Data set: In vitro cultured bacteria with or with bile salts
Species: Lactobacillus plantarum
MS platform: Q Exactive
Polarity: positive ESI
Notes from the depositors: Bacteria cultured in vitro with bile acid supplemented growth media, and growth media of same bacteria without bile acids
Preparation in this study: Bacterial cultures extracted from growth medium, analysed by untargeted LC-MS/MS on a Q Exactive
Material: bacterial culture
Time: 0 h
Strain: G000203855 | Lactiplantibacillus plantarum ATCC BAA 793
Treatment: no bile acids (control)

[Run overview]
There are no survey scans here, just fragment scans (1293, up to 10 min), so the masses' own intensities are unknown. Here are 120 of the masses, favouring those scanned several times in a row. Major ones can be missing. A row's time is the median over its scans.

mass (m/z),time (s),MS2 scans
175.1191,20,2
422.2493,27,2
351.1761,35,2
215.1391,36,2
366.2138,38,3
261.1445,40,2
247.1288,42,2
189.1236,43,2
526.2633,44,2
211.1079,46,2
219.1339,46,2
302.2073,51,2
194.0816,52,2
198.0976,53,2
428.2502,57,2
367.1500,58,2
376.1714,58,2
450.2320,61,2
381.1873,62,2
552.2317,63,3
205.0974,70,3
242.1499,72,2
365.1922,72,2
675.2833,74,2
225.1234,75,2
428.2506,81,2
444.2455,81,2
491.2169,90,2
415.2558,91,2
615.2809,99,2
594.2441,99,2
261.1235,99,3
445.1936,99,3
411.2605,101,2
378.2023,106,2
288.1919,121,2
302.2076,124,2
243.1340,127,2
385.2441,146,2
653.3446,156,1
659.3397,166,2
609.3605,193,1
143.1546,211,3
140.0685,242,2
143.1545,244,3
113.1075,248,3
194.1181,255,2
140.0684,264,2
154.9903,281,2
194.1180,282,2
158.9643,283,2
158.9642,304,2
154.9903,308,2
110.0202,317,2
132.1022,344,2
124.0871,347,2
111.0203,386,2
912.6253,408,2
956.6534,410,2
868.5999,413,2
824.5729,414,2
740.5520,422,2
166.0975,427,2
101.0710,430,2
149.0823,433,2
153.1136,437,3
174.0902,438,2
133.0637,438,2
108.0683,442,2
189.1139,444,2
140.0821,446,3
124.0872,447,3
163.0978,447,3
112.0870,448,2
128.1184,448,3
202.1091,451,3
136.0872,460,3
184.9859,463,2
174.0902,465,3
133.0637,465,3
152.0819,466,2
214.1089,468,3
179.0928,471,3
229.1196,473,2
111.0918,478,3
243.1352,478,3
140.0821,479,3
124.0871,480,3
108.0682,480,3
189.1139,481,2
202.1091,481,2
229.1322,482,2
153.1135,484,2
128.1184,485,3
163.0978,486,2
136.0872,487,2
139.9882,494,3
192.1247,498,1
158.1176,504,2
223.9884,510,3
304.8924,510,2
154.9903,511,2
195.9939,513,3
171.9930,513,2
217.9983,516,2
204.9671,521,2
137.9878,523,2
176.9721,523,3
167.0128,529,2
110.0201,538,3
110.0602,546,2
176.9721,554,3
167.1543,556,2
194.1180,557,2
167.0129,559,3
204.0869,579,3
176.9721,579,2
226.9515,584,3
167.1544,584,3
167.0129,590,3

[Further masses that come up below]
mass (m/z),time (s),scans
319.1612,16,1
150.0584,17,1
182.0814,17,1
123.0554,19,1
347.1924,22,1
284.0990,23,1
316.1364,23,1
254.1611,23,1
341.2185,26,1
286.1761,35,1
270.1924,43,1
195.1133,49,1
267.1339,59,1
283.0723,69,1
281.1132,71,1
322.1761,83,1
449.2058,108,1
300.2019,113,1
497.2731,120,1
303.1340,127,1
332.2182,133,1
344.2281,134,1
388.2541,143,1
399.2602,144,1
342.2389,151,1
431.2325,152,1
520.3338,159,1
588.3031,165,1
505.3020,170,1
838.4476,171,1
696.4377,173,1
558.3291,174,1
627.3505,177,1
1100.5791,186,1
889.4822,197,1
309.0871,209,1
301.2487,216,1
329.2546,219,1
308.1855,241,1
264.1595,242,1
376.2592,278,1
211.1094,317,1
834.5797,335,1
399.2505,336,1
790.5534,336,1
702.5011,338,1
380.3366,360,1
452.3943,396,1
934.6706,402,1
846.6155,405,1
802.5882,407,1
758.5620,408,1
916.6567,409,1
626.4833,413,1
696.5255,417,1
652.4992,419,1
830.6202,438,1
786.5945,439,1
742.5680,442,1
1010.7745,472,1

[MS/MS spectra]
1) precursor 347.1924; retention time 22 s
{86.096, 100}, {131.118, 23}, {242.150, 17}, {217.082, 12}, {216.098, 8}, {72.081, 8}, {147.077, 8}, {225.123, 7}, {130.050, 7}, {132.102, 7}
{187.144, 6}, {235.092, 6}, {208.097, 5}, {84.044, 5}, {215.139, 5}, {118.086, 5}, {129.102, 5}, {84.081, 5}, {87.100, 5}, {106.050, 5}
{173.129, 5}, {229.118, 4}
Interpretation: Tentatively Ile-Gln-Ser, CCC(C)C(N)C(=O)NC(CCC(N)=O)C(=O)NC(CO)C(=O)O or a related isomer (C14H26N4O6, [M+H]+).
Peaks:
72.081 C4H10N+
84.044 C4H6NO+
84.081 C5H10N+
86.096 C5H12N+
106.050 C3H8NO3+
118.086 C5H12NO2+
129.102 C6H13N2O+
130.050 C5H8NO3+
131.118 C6H15N2O+
132.102 C6H14NO2+
147.077 C5H11N2O3+
173.129 C8H17N2O2+
187.144 C9H19N2O2+
208.097 C11H14NO3+
215.139 C10H19N2O3+
216.098 C8H14N3O4+
217.082 C8H13N2O5+
225.123 C11H17N2O3+
229.118 C10H17N2O4+
235.092 C8H15N2O6+
242.150 C11H20N3O3+
Chance of each structure for C14H26N4O6 [M+H]+:
Ile-Gln-Ser, CCC(C)C(N)C(=O)NC(CCC(N)=O)C(=O)NC(CO)C(=O)O 0.20
Leu-Gln-Ser, CC(C)CC(N)C(=O)NC(CCC(N)=O)C(=O)NC(CO)C(=O)O 0.12
none of these 0.68

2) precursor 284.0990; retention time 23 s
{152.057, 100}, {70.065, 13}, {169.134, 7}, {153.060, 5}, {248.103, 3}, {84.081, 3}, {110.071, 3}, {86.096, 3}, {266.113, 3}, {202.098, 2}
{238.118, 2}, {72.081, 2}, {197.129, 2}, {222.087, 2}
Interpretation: Tentatively Guanosine, Nc1nc2c(ncn2C2OC(CO)C(O)C2O)c(=O)[nH]1 (C10H13N5O5, [M+H]+).
Peaks:
70.065 C4H8N+
152.057 C5H6N5O+
Chance of each structure for C10H13N5O5 [M+H]+:
Guanosine, Nc1nc2c(ncn2C2OC(CO)C(O)C2O)c(=O)[nH]1 0.65
none of these 0.35

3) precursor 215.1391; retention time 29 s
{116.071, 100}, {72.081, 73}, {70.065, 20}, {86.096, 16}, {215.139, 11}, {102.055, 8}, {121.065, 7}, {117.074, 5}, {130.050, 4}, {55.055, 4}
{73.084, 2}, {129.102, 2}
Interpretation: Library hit: Valylproline; C10H18N2O3; [M+H]+; CC(C)C(N)C(=O)N1CCCC1C(=O)O.
Peaks:
55.055 C4H7+
70.065 C4H8N+ pyrrolinium (proline/pyrrolidine immonium)
72.081 C4H10N+ valine immonium
86.096 C5H12N+
116.071 C5H10NO2+ from *N1CCCC1C(=O)O
129.102 C6H13N2O+
215.139 C10H19N2O3+ (precursor)

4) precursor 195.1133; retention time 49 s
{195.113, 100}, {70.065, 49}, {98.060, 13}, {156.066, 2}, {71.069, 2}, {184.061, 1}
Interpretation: Tentatively O=C1C2CCCN2C(=O)C2CCCN12 or a related isomer (C10H14N2O2, [M+H]+).
Peaks:
70.065 C4H8N+
98.060 C5H8NO+
195.113 C10H15N2O2+ (precursor)

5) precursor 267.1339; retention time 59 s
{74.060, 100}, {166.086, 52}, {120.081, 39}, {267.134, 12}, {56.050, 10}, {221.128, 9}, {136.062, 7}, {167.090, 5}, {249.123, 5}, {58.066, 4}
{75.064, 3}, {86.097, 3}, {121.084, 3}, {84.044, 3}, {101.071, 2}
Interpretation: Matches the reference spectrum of H-Thr-Phe-OH. Formula C13H18N2O4, ion [M+H]+, structure C(=O)(O)C(Cc1ccccc1)NC(=O)C(N)C(C)O.
Peaks:
56.050 C3H6N+
58.066 C3H8N+
74.060 C3H8NO+
84.044 C4H6NO+
86.097 C5H12N+
101.071 C4H9N2O+
120.081 C8H10N+ phenylalanine immonium
166.086 C9H12NO2+ from *NC(Cc1ccccc1)C(=O)O
221.128 C12H17N2O2+
249.123 C13H17N2O3+
267.134 C13H19N2O4+ (precursor)

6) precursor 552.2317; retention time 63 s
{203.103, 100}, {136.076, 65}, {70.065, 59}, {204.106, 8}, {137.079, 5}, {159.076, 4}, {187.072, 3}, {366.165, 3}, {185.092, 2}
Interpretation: Tentatively CC(NC(=O)C(N)CC(=O)O)C(=O)NC(Cc1ccc(O)cc1)C(=O)N1CCCC1C(=O)NC(CO)C(=O)O or a related isomer (C24H33N5O10, [M+H]+).
Peaks:
70.065 C4H8N+
136.076 C8H10NO+
159.076 C6H11N2O3+
203.103 C8H15N2O4+
Chance of each structure for C24H33N5O10 [M+H]+:
CC(NC(=O)C(N)CC(=O)O)C(=O)NC(Cc1ccc(O)cc1)C(=O)N1CCCC1C(=O)NC(CO)C(=O)O 0.24
NCC(=O)NC(CCC(=O)O)C(=O)NC(Cc1ccc(O)cc1)C(=O)N1CCCC1C(=O)NC(CO)C(=O)O (in silico) 0.03
none of these 0.73

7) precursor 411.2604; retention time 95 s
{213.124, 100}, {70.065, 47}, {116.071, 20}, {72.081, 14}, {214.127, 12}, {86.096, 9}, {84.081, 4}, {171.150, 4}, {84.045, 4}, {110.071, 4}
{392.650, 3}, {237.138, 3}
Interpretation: [M+H]+ of C20H34N4O5; probably CC(C)C(N)C(=O)NC(C(=O)N1CCCC1C(=O)N1CCCC1C(=O)O)C(C)C or a near isomer.
Peaks:
70.065 C4H8N+
72.081 C4H10N+
84.081 C5H10N+
86.096 C5H12N+
116.071 C5H10NO2+
171.150 C9H19N2O+
213.124 C10H17N2O3+

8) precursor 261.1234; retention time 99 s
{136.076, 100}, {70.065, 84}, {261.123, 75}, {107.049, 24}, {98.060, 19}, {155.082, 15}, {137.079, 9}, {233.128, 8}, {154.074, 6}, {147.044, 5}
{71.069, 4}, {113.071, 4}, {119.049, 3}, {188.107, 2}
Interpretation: C14H16N2O3, seen as [M+H]+. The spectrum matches cyclo(tyrosyl-prolyl), O=C1C(Cc2ccc(O)cc2)N=C(O)C2CCCN12 (MSI level 2).
Peaks:
70.065 C4H8N+ pyrrolinium (proline/pyrrolidine immonium)
98.060 C5H8NO+
107.049 C7H7O+ hydroxybenzyl
113.071 C5H9N2O+
119.049 C8H7O+
136.076 C8H10NO+ tyrosine immonium
147.044 C9H7O2+
155.082 C7H11N2O2+ from *C1N=C(O)C2CCCN2C1=O
188.107 C12H14NO+
233.128 C13H17N2O2+
261.123 C14H17N2O3+ (precursor)

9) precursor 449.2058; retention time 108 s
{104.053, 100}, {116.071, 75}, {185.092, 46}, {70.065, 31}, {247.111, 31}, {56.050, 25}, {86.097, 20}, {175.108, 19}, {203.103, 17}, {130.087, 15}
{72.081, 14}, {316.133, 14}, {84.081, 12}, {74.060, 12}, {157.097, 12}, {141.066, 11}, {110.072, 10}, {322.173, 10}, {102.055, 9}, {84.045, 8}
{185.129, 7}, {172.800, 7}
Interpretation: Tentatively CSCCC(NC(=O)C(NC(=O)C(N)C(C)O)C(C)O)C(=O)N1CCCC1C(=O)O or a related isomer (C18H32N4O7S, [M+H]+).
Peaks:
56.050 C3H6N+
70.065 C4H8N+
72.081 C4H10N+
74.060 C3H8NO+
84.045 C4H6NO+
84.081 C5H10N+
86.097 C5H12N+
102.055 C4H8NO2+
104.053 C4H10NS+
110.072 C5H8N3+
116.071 C5H10NO2+
130.087 C6H12NO2+
141.066 C6H9N2O2+
157.097 C7H13N2O2+
175.108 C7H15N2O3+
185.092 C8H13N2O3+
185.129 C9H17N2O2+
203.103 C8H15N2O4+
247.111 C10H19N2O3S+
316.133 C13H22N3O4S+

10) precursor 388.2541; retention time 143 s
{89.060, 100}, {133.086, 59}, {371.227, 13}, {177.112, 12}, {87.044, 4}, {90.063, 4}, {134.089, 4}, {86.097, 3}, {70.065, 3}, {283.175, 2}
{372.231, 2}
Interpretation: Likely Octaethylene glycol, OCCOCCOCCOCCOCCOCCOCCOCCO (C16H34O9, [M+NH4]+).
Peaks:
87.044 C4H7O2+
89.060 C4H9O2+ from *CCOCCO
133.086 C6H13O3+ from *CCOCCOCCO
177.112 C8H17O4+ from *CCOCCOCCOCCO
371.227 C16H35O9+
Chance of each structure for C16H34O9 [M+NH4]+:
Octaethylene glycol, OCCOCCOCCOCCOCCOCCOCCOCCO 0.90
none of these 0.10

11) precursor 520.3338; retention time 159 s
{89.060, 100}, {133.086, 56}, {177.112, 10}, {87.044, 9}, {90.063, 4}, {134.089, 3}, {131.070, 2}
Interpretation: Neutral formula C22H46O12 ([M+NH4]+); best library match undecaethylene glycol, SMILES OCCOCCOCCOCCOCCOCCOCCOCCOCCOCCOCCO.
Peaks:
87.044 C4H7O2+
89.060 C4H9O2+ from *CCOCCO
131.070 C6H11O3+
133.086 C6H13O3+ from *CCOCCOCCO
177.112 C8H17O4+ from *CCOCCOCCOCCO

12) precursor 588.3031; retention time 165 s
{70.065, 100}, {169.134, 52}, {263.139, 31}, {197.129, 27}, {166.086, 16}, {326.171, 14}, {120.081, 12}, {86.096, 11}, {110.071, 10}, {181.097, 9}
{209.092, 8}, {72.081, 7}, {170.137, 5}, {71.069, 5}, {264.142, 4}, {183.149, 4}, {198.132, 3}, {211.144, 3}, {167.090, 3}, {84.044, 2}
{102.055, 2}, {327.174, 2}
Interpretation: Tentatively CC(C)C(NC(=O)C1CCCN1)C(=O)NC(CCC(=O)O)C(=O)N1CCCC1C(=O)NC(Cc1ccccc1)C(=O)O or a related isomer (C29H41N5O8, [M+H]+).
Peaks:
70.065 C4H8N+
72.081 C4H10N+
86.096 C5H12N+
110.071 C5H8N3+
120.081 C8H10N+
166.086 C9H12NO2+
169.134 C9H17N2O+
181.097 C9H13N2O2+
197.129 C10H17N2O2+
209.092 C10H13N2O3+
263.139 C14H19N2O3+
326.171 C15H24N3O5+
Chance of each structure for C29H41N5O8 [M+H]+:
CC(C)C(NC(=O)C1CCCN1)C(=O)NC(CCC(=O)O)C(=O)N1CCCC1C(=O)NC(Cc1ccccc1)C(=O)O 0.39
CC(C)C(N)C(=O)N1CCCC1C(=O)NC(CCC(=O)O)C(=O)N1CCCC1C(=O)NC(Cc1ccccc1)C(=O)O (in silico) 0.06
none of these 0.55

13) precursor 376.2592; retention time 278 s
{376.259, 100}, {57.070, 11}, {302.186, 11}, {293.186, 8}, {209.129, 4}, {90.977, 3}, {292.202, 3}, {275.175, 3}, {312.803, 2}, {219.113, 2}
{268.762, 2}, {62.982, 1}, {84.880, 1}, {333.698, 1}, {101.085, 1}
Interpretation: Likely CC(C)(C)C(=O)Nc1cc(NC(=O)C(C)(C)C)cc(NC(=O)C(C)(C)C)c1 (C21H33N3O3, [M+H]+).
Peaks:
57.070 C4H9+ from *C(C)(C)C
209.129 C11H17N2O2+
219.113 C12H15N2O2+
275.175 C16H23N2O2+ from *c1cc(NC(=O)C(C)(C)C)cc(NC(=O)C(C)(C)C)c1
292.202 C16H26N3O2+ from *Nc1cc(NC(=O)C(C)(C)C)cc(NC(=O)C(C)(C)C)c1
293.186 C16H25N2O3+
302.186 C17H24N3O2+
376.259 C21H34N3O3+ (precursor)
Chance of each structure for C21H33N3O3 [M+H]+:
CC(C)(C)C(=O)Nc1cc(NC(=O)C(C)(C)C)cc(NC(=O)C(C)(C)C)c1 0.73
none of these 0.27

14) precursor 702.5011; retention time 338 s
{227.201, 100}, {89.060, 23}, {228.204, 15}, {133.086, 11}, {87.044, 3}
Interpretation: [M+NH4]+ of C34H68O13; probably CCCCCCCCCCCC(=O)OCCOCCOCCOCCOCCOCCOCCOCCOCCOCCOCCO or a near isomer.
Peaks:
89.060 C4H9O2+
133.086 C6H13O3+
227.201 C14H27O2+

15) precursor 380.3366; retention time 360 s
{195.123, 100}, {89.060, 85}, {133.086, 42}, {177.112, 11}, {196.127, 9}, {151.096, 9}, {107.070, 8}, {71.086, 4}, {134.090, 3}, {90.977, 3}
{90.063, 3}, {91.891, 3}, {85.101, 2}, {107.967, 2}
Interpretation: Tentatively 3,6,9,12-Tetraoxatetracosan-1-ol, CCCCCCCCCCCCOCCOCCOCCOCCO or a related isomer (C20H42O5, [M+NH4]+). Likely class: Organooxygen compounds.
Peaks:
71.086 C5H11+
107.070 C4H11O3+
151.096 C6H15O4+
195.123 C8H19O5+

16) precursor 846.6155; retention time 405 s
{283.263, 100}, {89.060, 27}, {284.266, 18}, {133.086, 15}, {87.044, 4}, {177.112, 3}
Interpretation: [M+NH4]+ of C42H84O15; probably CCCCCCCCCCCCCCCC(=O)OCCOCCOCCOCCOCCOCCOCCOCCOCCOCCOCCOCCOCCO or a near isomer.
Peaks:
89.060 C4H9O2+
133.086 C6H13O3+
283.263 C18H35O2+

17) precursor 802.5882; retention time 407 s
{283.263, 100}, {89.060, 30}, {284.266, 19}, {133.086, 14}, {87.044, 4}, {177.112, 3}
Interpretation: [M+NH4]+ of C40H80O14; probably CCCCCCCCCCCCCCCC(=O)OCCOCCOCCOCCOCCOCCOCCOCCOCCOCCOCCOCCO or a near isomer.
Peaks:
89.060 C4H9O2+
133.086 C6H13O3+
283.263 C18H35O2+

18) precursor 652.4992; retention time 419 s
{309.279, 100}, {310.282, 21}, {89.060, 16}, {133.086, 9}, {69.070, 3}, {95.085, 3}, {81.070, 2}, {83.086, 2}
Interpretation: Tentatively CCCCCCCCC=CCCCCCCCC(=O)OCCOCCOCCOCCOCCOCCOCCOCCO or a related isomer (C34H66O10, [M+NH4]+).
Peaks:
309.279 C20H37O2+

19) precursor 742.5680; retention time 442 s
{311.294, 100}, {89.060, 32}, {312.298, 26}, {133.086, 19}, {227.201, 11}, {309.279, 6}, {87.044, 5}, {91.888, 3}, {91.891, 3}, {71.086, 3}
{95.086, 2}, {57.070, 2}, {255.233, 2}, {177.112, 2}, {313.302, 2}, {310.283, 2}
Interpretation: Tentatively CCCCCCCCCCCCCCCCCC(=O)OCCOCCOCCOCCOCCOCCOCCOCCOCCOCCO or a related isomer (C38H76O12, [M+NH4]+). Likely class: Fatty Acyls.
Peaks:
87.044 C4H7O2+
89.060 C4H9O2+
133.086 C6H13O3+
227.201 C14H27O2+
309.279 C20H37O2+
311.294 C20H39O2+

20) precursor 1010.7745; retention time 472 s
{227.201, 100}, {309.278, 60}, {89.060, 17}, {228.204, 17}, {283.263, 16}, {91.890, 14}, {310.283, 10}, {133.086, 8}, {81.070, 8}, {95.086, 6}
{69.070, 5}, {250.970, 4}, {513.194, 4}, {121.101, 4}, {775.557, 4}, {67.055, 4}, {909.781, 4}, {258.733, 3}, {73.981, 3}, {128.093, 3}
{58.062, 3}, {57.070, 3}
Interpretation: Tentatively CCCCCCCCC=CCCCCCCCC(=O)OCCOCCOCCOCCOCCOCCOCCOCCOCCOCCOCCOCCOC(=O)CCCCCCCCCCC or a related isomer (C54H104O15, [M+NH4]+).
Peaks:
69.070 C5H9+
81.070 C6H9+
95.086 C7H11+
121.101 C9H13+
227.201 C14H27O2+
283.263 C18H35O2+
309.278 C20H37O2+

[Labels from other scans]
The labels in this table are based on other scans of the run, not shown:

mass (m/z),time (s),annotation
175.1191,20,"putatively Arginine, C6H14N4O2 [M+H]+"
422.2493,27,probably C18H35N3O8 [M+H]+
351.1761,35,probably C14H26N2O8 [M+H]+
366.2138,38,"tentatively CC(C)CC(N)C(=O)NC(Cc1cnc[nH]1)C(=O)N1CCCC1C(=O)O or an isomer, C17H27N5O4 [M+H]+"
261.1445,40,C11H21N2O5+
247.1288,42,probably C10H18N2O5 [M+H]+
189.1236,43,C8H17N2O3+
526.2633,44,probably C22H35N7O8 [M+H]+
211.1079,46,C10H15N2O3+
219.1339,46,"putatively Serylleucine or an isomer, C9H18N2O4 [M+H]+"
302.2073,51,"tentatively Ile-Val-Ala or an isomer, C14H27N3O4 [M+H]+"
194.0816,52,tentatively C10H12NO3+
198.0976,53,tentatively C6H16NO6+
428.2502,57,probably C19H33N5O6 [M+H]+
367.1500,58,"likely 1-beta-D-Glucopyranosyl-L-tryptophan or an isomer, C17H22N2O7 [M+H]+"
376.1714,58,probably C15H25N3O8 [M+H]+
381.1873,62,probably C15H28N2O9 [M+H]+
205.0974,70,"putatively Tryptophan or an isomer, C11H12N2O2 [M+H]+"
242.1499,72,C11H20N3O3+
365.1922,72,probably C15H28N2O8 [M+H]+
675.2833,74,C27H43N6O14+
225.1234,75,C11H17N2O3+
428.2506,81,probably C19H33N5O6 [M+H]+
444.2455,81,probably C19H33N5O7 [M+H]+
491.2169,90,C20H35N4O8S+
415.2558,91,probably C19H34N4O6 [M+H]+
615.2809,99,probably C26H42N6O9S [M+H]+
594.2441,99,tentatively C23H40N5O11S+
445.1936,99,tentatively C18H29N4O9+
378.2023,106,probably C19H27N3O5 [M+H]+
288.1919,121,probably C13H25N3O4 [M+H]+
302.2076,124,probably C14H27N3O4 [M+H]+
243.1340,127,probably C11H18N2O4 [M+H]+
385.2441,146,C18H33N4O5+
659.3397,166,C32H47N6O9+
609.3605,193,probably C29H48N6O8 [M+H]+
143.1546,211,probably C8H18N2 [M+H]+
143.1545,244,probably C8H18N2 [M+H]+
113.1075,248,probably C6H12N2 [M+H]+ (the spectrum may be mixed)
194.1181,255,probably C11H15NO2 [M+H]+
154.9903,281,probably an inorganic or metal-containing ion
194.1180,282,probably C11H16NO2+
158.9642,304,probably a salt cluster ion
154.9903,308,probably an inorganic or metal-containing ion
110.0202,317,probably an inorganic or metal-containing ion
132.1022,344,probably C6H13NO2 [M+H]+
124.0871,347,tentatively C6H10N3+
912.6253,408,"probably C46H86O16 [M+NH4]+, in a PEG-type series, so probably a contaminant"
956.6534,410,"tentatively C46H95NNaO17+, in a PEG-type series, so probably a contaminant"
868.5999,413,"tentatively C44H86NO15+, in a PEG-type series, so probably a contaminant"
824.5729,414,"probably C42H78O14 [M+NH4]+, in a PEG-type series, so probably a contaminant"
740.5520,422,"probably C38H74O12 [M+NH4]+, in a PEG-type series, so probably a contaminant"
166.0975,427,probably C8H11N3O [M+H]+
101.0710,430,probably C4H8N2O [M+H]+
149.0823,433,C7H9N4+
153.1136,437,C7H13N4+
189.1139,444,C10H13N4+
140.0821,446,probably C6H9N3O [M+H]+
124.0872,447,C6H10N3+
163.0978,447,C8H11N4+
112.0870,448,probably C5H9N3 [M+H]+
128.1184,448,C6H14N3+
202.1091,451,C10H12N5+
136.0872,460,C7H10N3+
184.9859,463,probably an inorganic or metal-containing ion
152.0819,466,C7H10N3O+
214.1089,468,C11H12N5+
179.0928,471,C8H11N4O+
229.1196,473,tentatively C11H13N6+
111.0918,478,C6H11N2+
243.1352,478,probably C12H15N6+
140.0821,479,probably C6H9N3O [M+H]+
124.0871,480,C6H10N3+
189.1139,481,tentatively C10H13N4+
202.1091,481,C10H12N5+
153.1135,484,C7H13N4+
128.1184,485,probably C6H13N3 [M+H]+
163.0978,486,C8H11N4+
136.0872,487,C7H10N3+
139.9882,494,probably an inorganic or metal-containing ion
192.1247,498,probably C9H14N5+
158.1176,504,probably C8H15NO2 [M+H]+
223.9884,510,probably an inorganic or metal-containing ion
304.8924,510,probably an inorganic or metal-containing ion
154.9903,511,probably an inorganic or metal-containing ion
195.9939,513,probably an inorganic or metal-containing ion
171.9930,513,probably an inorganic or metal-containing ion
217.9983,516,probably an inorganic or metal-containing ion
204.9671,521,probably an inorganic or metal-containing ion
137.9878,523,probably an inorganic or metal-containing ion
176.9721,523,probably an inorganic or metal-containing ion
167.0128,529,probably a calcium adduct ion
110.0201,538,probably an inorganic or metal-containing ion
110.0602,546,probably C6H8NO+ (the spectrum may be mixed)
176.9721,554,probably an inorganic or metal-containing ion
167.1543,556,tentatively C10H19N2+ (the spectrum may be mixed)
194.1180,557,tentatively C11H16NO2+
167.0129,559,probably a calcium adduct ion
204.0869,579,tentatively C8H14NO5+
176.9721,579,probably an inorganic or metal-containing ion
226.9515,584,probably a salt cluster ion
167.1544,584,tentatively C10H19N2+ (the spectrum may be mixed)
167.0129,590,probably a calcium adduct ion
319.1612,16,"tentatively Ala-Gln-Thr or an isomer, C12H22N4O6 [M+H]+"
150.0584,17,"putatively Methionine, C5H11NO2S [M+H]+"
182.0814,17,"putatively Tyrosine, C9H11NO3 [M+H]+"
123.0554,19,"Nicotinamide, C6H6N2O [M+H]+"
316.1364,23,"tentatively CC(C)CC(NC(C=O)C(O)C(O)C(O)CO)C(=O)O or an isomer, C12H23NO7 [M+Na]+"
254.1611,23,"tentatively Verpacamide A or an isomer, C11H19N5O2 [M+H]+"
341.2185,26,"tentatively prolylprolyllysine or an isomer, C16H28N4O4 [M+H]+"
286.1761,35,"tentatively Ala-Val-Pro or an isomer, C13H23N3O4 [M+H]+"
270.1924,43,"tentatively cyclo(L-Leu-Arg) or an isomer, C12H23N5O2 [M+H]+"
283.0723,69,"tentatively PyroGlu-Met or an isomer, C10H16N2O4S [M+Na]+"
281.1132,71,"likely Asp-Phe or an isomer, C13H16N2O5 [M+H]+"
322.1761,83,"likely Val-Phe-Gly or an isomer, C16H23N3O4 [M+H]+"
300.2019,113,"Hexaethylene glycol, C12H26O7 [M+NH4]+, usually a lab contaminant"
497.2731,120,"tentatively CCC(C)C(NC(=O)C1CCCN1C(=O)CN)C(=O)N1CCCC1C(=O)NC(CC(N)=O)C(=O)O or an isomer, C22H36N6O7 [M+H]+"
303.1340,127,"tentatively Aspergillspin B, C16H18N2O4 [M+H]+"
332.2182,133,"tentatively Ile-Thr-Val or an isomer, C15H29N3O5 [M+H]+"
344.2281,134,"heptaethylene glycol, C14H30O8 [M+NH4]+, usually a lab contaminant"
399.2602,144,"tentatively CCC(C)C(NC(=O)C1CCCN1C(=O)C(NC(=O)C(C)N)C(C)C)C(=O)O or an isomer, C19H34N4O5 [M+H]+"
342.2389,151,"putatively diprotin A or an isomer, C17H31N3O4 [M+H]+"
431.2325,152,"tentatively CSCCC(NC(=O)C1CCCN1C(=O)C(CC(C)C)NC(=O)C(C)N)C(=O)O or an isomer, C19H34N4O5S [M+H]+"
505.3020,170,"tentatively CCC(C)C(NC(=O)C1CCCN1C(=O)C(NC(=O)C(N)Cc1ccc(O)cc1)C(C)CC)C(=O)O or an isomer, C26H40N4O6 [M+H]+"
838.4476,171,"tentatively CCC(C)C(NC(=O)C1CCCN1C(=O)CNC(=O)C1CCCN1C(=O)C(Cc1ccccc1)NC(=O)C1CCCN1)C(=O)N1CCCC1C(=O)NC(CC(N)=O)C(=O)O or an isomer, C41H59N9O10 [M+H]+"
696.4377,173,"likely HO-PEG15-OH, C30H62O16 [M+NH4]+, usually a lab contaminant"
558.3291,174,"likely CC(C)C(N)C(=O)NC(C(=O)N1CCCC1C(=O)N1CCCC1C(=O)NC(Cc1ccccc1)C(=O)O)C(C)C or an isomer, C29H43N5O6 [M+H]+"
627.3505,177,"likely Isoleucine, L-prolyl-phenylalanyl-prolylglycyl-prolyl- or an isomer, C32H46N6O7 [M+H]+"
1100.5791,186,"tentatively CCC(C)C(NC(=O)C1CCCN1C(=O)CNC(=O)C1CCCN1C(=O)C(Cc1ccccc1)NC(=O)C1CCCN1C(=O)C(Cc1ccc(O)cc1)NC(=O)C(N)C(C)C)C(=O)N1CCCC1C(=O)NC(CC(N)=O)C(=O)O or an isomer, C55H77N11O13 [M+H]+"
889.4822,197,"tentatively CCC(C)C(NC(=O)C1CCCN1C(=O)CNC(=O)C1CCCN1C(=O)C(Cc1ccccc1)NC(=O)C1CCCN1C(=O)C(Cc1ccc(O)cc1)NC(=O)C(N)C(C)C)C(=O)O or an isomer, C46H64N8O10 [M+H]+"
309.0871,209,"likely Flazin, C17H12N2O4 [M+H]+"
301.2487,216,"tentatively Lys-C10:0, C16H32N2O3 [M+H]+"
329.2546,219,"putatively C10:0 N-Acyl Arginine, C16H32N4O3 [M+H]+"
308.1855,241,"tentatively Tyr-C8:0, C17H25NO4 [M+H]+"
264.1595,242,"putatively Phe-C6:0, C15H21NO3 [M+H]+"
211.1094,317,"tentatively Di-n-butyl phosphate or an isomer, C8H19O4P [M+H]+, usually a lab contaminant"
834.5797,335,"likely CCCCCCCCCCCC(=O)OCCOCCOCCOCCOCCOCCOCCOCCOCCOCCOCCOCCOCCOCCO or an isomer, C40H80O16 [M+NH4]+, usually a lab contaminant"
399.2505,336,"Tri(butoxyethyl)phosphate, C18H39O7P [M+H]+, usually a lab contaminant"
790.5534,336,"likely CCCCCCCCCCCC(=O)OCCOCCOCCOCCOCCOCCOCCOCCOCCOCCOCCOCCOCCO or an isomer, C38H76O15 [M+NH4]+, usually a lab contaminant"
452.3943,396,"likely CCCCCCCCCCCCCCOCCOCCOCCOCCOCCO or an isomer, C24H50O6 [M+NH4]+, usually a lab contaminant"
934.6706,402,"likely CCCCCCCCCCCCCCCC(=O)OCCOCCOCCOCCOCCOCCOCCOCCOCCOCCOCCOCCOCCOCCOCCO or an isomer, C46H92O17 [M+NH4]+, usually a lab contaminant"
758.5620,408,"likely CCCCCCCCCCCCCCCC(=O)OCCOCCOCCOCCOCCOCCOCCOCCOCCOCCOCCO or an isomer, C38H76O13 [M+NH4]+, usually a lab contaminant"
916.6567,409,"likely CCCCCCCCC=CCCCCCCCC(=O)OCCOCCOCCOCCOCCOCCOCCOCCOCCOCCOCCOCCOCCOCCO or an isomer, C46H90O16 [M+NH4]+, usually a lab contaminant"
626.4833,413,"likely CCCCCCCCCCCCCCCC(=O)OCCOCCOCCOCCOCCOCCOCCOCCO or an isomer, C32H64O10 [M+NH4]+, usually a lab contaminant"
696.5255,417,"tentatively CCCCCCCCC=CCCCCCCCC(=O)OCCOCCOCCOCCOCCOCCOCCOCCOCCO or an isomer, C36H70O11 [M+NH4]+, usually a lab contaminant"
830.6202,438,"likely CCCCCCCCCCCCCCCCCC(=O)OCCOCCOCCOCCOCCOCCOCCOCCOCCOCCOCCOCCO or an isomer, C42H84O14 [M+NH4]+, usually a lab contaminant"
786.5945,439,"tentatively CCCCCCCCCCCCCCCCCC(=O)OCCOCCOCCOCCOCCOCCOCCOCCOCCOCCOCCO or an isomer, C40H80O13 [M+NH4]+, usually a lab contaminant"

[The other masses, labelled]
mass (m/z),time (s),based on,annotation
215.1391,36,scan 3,"putatively Valylproline, C10H18N2O3 [M+H]+"
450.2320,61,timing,probably [M+Na]+ of the molecule that gives 428.2502 (C19H33N5O6)
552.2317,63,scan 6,"tentatively CC(NC(=O)C(N)CC(=O)O)C(=O)NC(Cc1ccc(O)cc1)C(=O)N1CCCC1C(=O)NC(CO)C(=O)O or an isomer, C24H33N5O10 [M+H]+"
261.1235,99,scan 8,"putatively cyclo(tyrosyl-prolyl), C14H16N2O3 [M+H]+"
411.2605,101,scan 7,"likely CC(C)C(N)C(=O)NC(C(=O)N1CCCC1C(=O)N1CCCC1C(=O)O)C(C)C or an isomer, C20H34N4O5 [M+H]+"
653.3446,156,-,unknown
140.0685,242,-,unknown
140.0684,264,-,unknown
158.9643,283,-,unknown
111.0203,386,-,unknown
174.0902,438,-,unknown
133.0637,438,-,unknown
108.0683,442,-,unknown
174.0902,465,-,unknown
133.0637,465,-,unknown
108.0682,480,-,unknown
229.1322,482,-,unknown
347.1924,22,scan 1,"tentatively Ile-Gln-Ser or an isomer, C14H26N4O6 [M+H]+"
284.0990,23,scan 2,"tentatively Guanosine, C10H13N5O5 [M+H]+"
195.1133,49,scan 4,"tentatively O=C1C2CCCN2C(=O)C2CCCN12 or an isomer, C10H14N2O2 [M+H]+"
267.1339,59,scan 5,"putatively H-Thr-Phe-OH, C13H18N2O4 [M+H]+"
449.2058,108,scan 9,"tentatively CSCCC(NC(=O)C(NC(=O)C(N)C(C)O)C(C)O)C(=O)N1CCCC1C(=O)O or an isomer, C18H32N4O7S [M+H]+"
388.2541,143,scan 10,"likely Octaethylene glycol, C16H34O9 [M+NH4]+, usually a lab contaminant"
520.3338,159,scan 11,"putatively undecaethylene glycol, C22H46O12 [M+NH4]+, usually a lab contaminant"
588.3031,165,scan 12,"tentatively CC(C)C(NC(=O)C1CCCN1)C(=O)NC(CCC(=O)O)C(=O)N1CCCC1C(=O)NC(Cc1ccccc1)C(=O)O or an isomer, C29H41N5O8 [M+H]+"
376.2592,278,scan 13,"likely CC(C)(C)C(=O)Nc1cc(NC(=O)C(C)(C)C)cc(NC(=O)C(C)(C)C)c1, C21H33N3O3 [M+H]+, usually a lab contaminant"
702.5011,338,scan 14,"likely CCCCCCCCCCCC(=O)OCCOCCOCCOCCOCCOCCOCCOCCOCCOCCOCCO or an isomer, C34H68O13 [M+NH4]+, usually a lab contaminant"
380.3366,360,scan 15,"tentatively 3,6,9,12-Tetraoxatetracosan-1-ol or an isomer, C20H42O5 [M+NH4]+, usually a lab contaminant"
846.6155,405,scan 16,"likely CCCCCCCCCCCCCCCC(=O)OCCOCCOCCOCCOCCOCCOCCOCCOCCOCCOCCOCCOCCO or an isomer, C42H84O15 [M+NH4]+, usually a lab contaminant"
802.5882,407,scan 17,"likely CCCCCCCCCCCCCCCC(=O)OCCOCCOCCOCCOCCOCCOCCOCCOCCOCCOCCOCCO or an isomer, C40H80O14 [M+NH4]+, usually a lab contaminant"
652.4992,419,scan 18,"tentatively CCCCCCCCC=CCCCCCCCC(=O)OCCOCCOCCOCCOCCOCCOCCOCCO or an isomer, C34H66O10 [M+NH4]+, usually a lab contaminant"
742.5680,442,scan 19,"tentatively CCCCCCCCCCCCCCCCCC(=O)OCCOCCOCCOCCOCCOCCOCCOCCOCCOCCO or an isomer, C38H76O12 [M+NH4]+, usually a lab contaminant"
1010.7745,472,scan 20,"tentatively CCCCCCCCC=CCCCCCCCC(=O)OCCOCCOCCOCCOCCOCCOCCOCCOCCOCCOCCOCCOC(=O)CCCCCCCCCCC or an isomer, C54H104O15 [M+NH4]+, usually a lab contaminant"

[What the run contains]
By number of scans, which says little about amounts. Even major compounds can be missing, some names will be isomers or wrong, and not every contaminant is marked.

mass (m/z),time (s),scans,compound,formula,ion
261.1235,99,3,putatively cyclo(tyrosyl-prolyl),C14H16N2O3,[M+H]+
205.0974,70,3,putatively Tryptophan or an isomer,C11H12N2O2,[M+H]+
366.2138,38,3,tentatively CC(C)CC(N)C(=O)NC(Cc1cnc[nH]1)C(=O)N1CCCC1C(=O)O or an isomer,C17H27N5O4,[M+H]+
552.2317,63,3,tentatively CC(NC(=O)C(N)CC(=O)O)C(=O)NC(Cc1ccc(O)cc1)C(=O)N1CCCC1C(=O)NC(CO)C(=O)O or an isomer,C24H33N5O10,[M+H]+
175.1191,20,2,putatively Arginine,C6H14N4O2,[M+H]+
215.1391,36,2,putatively Valylproline,C10H18N2O3,[M+H]+
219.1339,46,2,putatively Serylleucine or an isomer,C9H18N2O4,[M+H]+
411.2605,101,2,likely CC(C)C(N)C(=O)NC(C(=O)N1CCCC1C(=O)N1CCCC1C(=O)O)C(C)C or an isomer,C20H34N4O5,[M+H]+
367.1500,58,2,likely 1-beta-D-Glucopyranosyl-L-tryptophan or an isomer,C17H22N2O7,[M+H]+
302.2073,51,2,tentatively Ile-Val-Ala or an isomer,C14H27N3O4,[M+H]+
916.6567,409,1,"likely CCCCCCCCC=CCCCCCCCC(=O)OCCOCCOCCOCCOCCOCCOCCOCCOCCOCCOCCOCCOCCOCCO or an isomer, usually a lab contaminant",C46H90O16,[M+NH4]+
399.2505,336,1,"Tri(butoxyethyl)phosphate, usually a lab contaminant",C18H39O7P,[M+H]+
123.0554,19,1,Nicotinamide,C6H6N2O,[M+H]+
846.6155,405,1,"likely CCCCCCCCCCCCCCCC(=O)OCCOCCOCCOCCOCCOCCOCCOCCOCCOCCOCCOCCOCCO or an isomer, usually a lab contaminant",C42H84O15,[M+NH4]+
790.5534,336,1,"likely CCCCCCCCCCCC(=O)OCCOCCOCCOCCOCCOCCOCCOCCOCCOCCOCCOCCOCCO or an isomer, usually a lab contaminant",C38H76O15,[M+NH4]+
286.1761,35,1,tentatively Ala-Val-Pro or an isomer,C13H23N3O4,[M+H]+
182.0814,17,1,putatively Tyrosine,C9H11NO3,[M+H]+
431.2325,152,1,tentatively CSCCC(NC(=O)C1CCCN1C(=O)C(CC(C)C)NC(=O)C(C)N)C(=O)O or an isomer,C19H34N4O5S,[M+H]+
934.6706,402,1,"likely CCCCCCCCCCCCCCCC(=O)OCCOCCOCCOCCOCCOCCOCCOCCOCCOCCOCCOCCOCCOCCOCCO or an isomer, usually a lab contaminant",C46H92O17,[M+NH4]+
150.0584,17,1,putatively Methionine,C5H11NO2S,[M+H]+
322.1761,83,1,likely Val-Phe-Gly or an isomer,C16H23N3O4,[M+H]+
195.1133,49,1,tentatively O=C1C2CCCN2C(=O)C2CCCN12 or an isomer,C10H14N2O2,[M+H]+
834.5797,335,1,"likely CCCCCCCCCCCC(=O)OCCOCCOCCOCCOCCOCCOCCOCCOCCOCCOCCOCCOCCOCCO or an isomer, usually a lab contaminant",C40H80O16,[M+NH4]+
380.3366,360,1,"tentatively 3,6,9,12-Tetraoxatetracosan-1-ol or an isomer, usually a lab contaminant",C20H42O5,[M+NH4]+
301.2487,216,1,tentatively Lys-C10:0,C16H32N2O3,[M+H]+
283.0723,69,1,tentatively PyroGlu-Met or an isomer,C10H16N2O4S,[M+Na]+
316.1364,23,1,tentatively CC(C)CC(NC(C=O)C(O)C(O)C(O)CO)C(=O)O or an isomer,C12H23NO7,[M+Na]+
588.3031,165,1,tentatively CC(C)C(NC(=O)C1CCCN1)C(=O)NC(CCC(=O)O)C(=O)N1CCCC1C(=O)NC(Cc1ccccc1)C(=O)O or an isomer,C29H41N5O8,[M+H]+
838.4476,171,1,tentatively CCC(C)C(NC(=O)C1CCCN1C(=O)CNC(=O)C1CCCN1C(=O)C(Cc1ccccc1)NC(=O)C1CCCN1)C(=O)N1CCCC1C(=O)NC(CC(N)=O)C(=O)O or an isomer,C41H59N9O10,[M+H]+
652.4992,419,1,"tentatively CCCCCCCCC=CCCCCCCCC(=O)OCCOCCOCCOCCOCCOCCOCCOCCO or an isomer, usually a lab contaminant",C34H66O10,[M+NH4]+
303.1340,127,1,tentatively Aspergillspin B,C16H18N2O4,[M+H]+
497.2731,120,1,tentatively CCC(C)C(NC(=O)C1CCCN1C(=O)CN)C(=O)N1CCCC1C(=O)NC(CC(N)=O)C(=O)O or an isomer,C22H36N6O7,[M+H]+
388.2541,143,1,"likely Octaethylene glycol, usually a lab contaminant",C16H34O9,[M+NH4]+
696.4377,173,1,"likely HO-PEG15-OH, usually a lab contaminant",C30H62O16,[M+NH4]+
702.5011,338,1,"likely CCCCCCCCCCCC(=O)OCCOCCOCCOCCOCCOCCOCCOCCOCCOCCOCCO or an isomer, usually a lab contaminant",C34H68O13,[M+NH4]+
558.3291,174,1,likely CC(C)C(N)C(=O)NC(C(=O)N1CCCC1C(=O)N1CCCC1C(=O)NC(Cc1ccccc1)C(=O)O)C(C)C or an isomer,C29H43N5O6,[M+H]+
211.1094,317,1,"tentatively Di-n-butyl phosphate or an isomer, usually a lab contaminant",C8H19O4P,[M+H]+
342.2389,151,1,putatively diprotin A or an isomer,C17H31N3O4,[M+H]+
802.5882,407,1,"likely CCCCCCCCCCCCCCCC(=O)OCCOCCOCCOCCOCCOCCOCCOCCOCCOCCOCCOCCO or an isomer, usually a lab contaminant",C40H80O14,[M+NH4]+
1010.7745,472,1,"tentatively CCCCCCCCC=CCCCCCCCC(=O)OCCOCCOCCOCCOCCOCCOCCOCCOCCOCCOCCOCCOC(=O)CCCCCCCCCCC or an isomer, usually a lab contaminant",C54H104O15,[M+NH4]+
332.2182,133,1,tentatively Ile-Thr-Val or an isomer,C15H29N3O5,[M+H]+
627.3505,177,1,"likely Isoleucine, L-prolyl-phenylalanyl-prolylglycyl-prolyl- or an isomer",C32H46N6O7,[M+H]+
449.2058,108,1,tentatively CSCCC(NC(=O)C(NC(=O)C(N)C(C)O)C(C)O)C(=O)N1CCCC1C(=O)O or an isomer,C18H32N4O7S,[M+H]+
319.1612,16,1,tentatively Ala-Gln-Thr or an isomer,C12H22N4O6,[M+H]+
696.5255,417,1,"tentatively CCCCCCCCC=CCCCCCCCC(=O)OCCOCCOCCOCCOCCOCCOCCOCCOCCO or an isomer, usually a lab contaminant",C36H70O11,[M+NH4]+
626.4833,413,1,"likely CCCCCCCCCCCCCCCC(=O)OCCOCCOCCOCCOCCOCCOCCOCCO or an isomer, usually a lab contaminant",C32H64O10,[M+NH4]+
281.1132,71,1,likely Asp-Phe or an isomer,C13H16N2O5,[M+H]+
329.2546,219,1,putatively C10:0 N-Acyl Arginine,C16H32N4O3,[M+H]+
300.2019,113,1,"Hexaethylene glycol, usually a lab contaminant",C12H26O7,[M+NH4]+
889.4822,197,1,tentatively CCC(C)C(NC(=O)C1CCCN1C(=O)CNC(=O)C1CCCN1C(=O)C(Cc1ccccc1)NC(=O)C1CCCN1C(=O)C(Cc1ccc(O)cc1)NC(=O)C(N)C(C)C)C(=O)O or an isomer,C46H64N8O10,[M+H]+
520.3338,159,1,"putatively undecaethylene glycol, usually a lab contaminant",C22H46O12,[M+NH4]+
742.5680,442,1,"tentatively CCCCCCCCCCCCCCCCCC(=O)OCCOCCOCCOCCOCCOCCOCCOCCOCCOCCO or an isomer, usually a lab contaminant",C38H76O12,[M+NH4]+
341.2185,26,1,tentatively prolylprolyllysine or an isomer,C16H28N4O4,[M+H]+
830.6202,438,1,"likely CCCCCCCCCCCCCCCCCC(=O)OCCOCCOCCOCCOCCOCCOCCOCCOCCOCCOCCOCCO or an isomer, usually a lab contaminant",C42H84O14,[M+NH4]+
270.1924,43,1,tentatively cyclo(L-Leu-Arg) or an isomer,C12H23N5O2,[M+H]+
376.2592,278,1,"likely CC(C)(C)C(=O)Nc1cc(NC(=O)C(C)(C)C)cc(NC(=O)C(C)(C)C)c1, usually a lab contaminant",C21H33N3O3,[M+H]+
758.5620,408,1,"likely CCCCCCCCCCCCCCCC(=O)OCCOCCOCCOCCOCCOCCOCCOCCOCCOCCOCCO or an isomer, usually a lab contaminant",C38H76O13,[M+NH4]+
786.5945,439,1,"tentatively CCCCCCCCCCCCCCCCCC(=O)OCCOCCOCCOCCOCCOCCOCCOCCOCCOCCOCCO or an isomer, usually a lab contaminant",C40H80O13,[M+NH4]+
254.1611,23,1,tentatively Verpacamide A or an isomer,C11H19N5O2,[M+H]+
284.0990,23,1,tentatively Guanosine,C10H13N5O5,[M+H]+
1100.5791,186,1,tentatively CCC(C)C(NC(=O)C1CCCN1C(=O)CNC(=O)C1CCCN1C(=O)C(Cc1ccccc1)NC(=O)C1CCCN1C(=O)C(Cc1ccc(O)cc1)NC(=O)C(N)C(C)C)C(=O)N1CCCC1C(=O)NC(CC(N)=O)C(=O)O or an isomer,C55H77N11O13,[M+H]+
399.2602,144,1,tentatively CCC(C)C(NC(=O)C1CCCN1C(=O)C(NC(=O)C(C)N)C(C)C)C(=O)O or an isomer,C19H34N4O5,[M+H]+
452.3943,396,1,"likely CCCCCCCCCCCCCCOCCOCCOCCOCCOCCO or an isomer, usually a lab contaminant",C24H50O6,[M+NH4]+
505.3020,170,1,tentatively CCC(C)C(NC(=O)C1CCCN1C(=O)C(NC(=O)C(N)Cc1ccc(O)cc1)C(C)CC)C(=O)O or an isomer,C26H40N4O6,[M+H]+
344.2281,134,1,"heptaethylene glycol, usually a lab contaminant",C14H30O8,[M+NH4]+
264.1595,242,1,putatively Phe-C6:0,C15H21NO3,[M+H]+
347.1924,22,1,tentatively Ile-Gln-Ser or an isomer,C14H26N4O6,[M+H]+
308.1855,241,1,tentatively Tyr-C8:0,C17H25NO4,[M+H]+
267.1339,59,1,putatively H-Thr-Phe-OH,C13H18N2O4,[M+H]+
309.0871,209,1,likely Flazin,C17H12N2O4,[M+H]+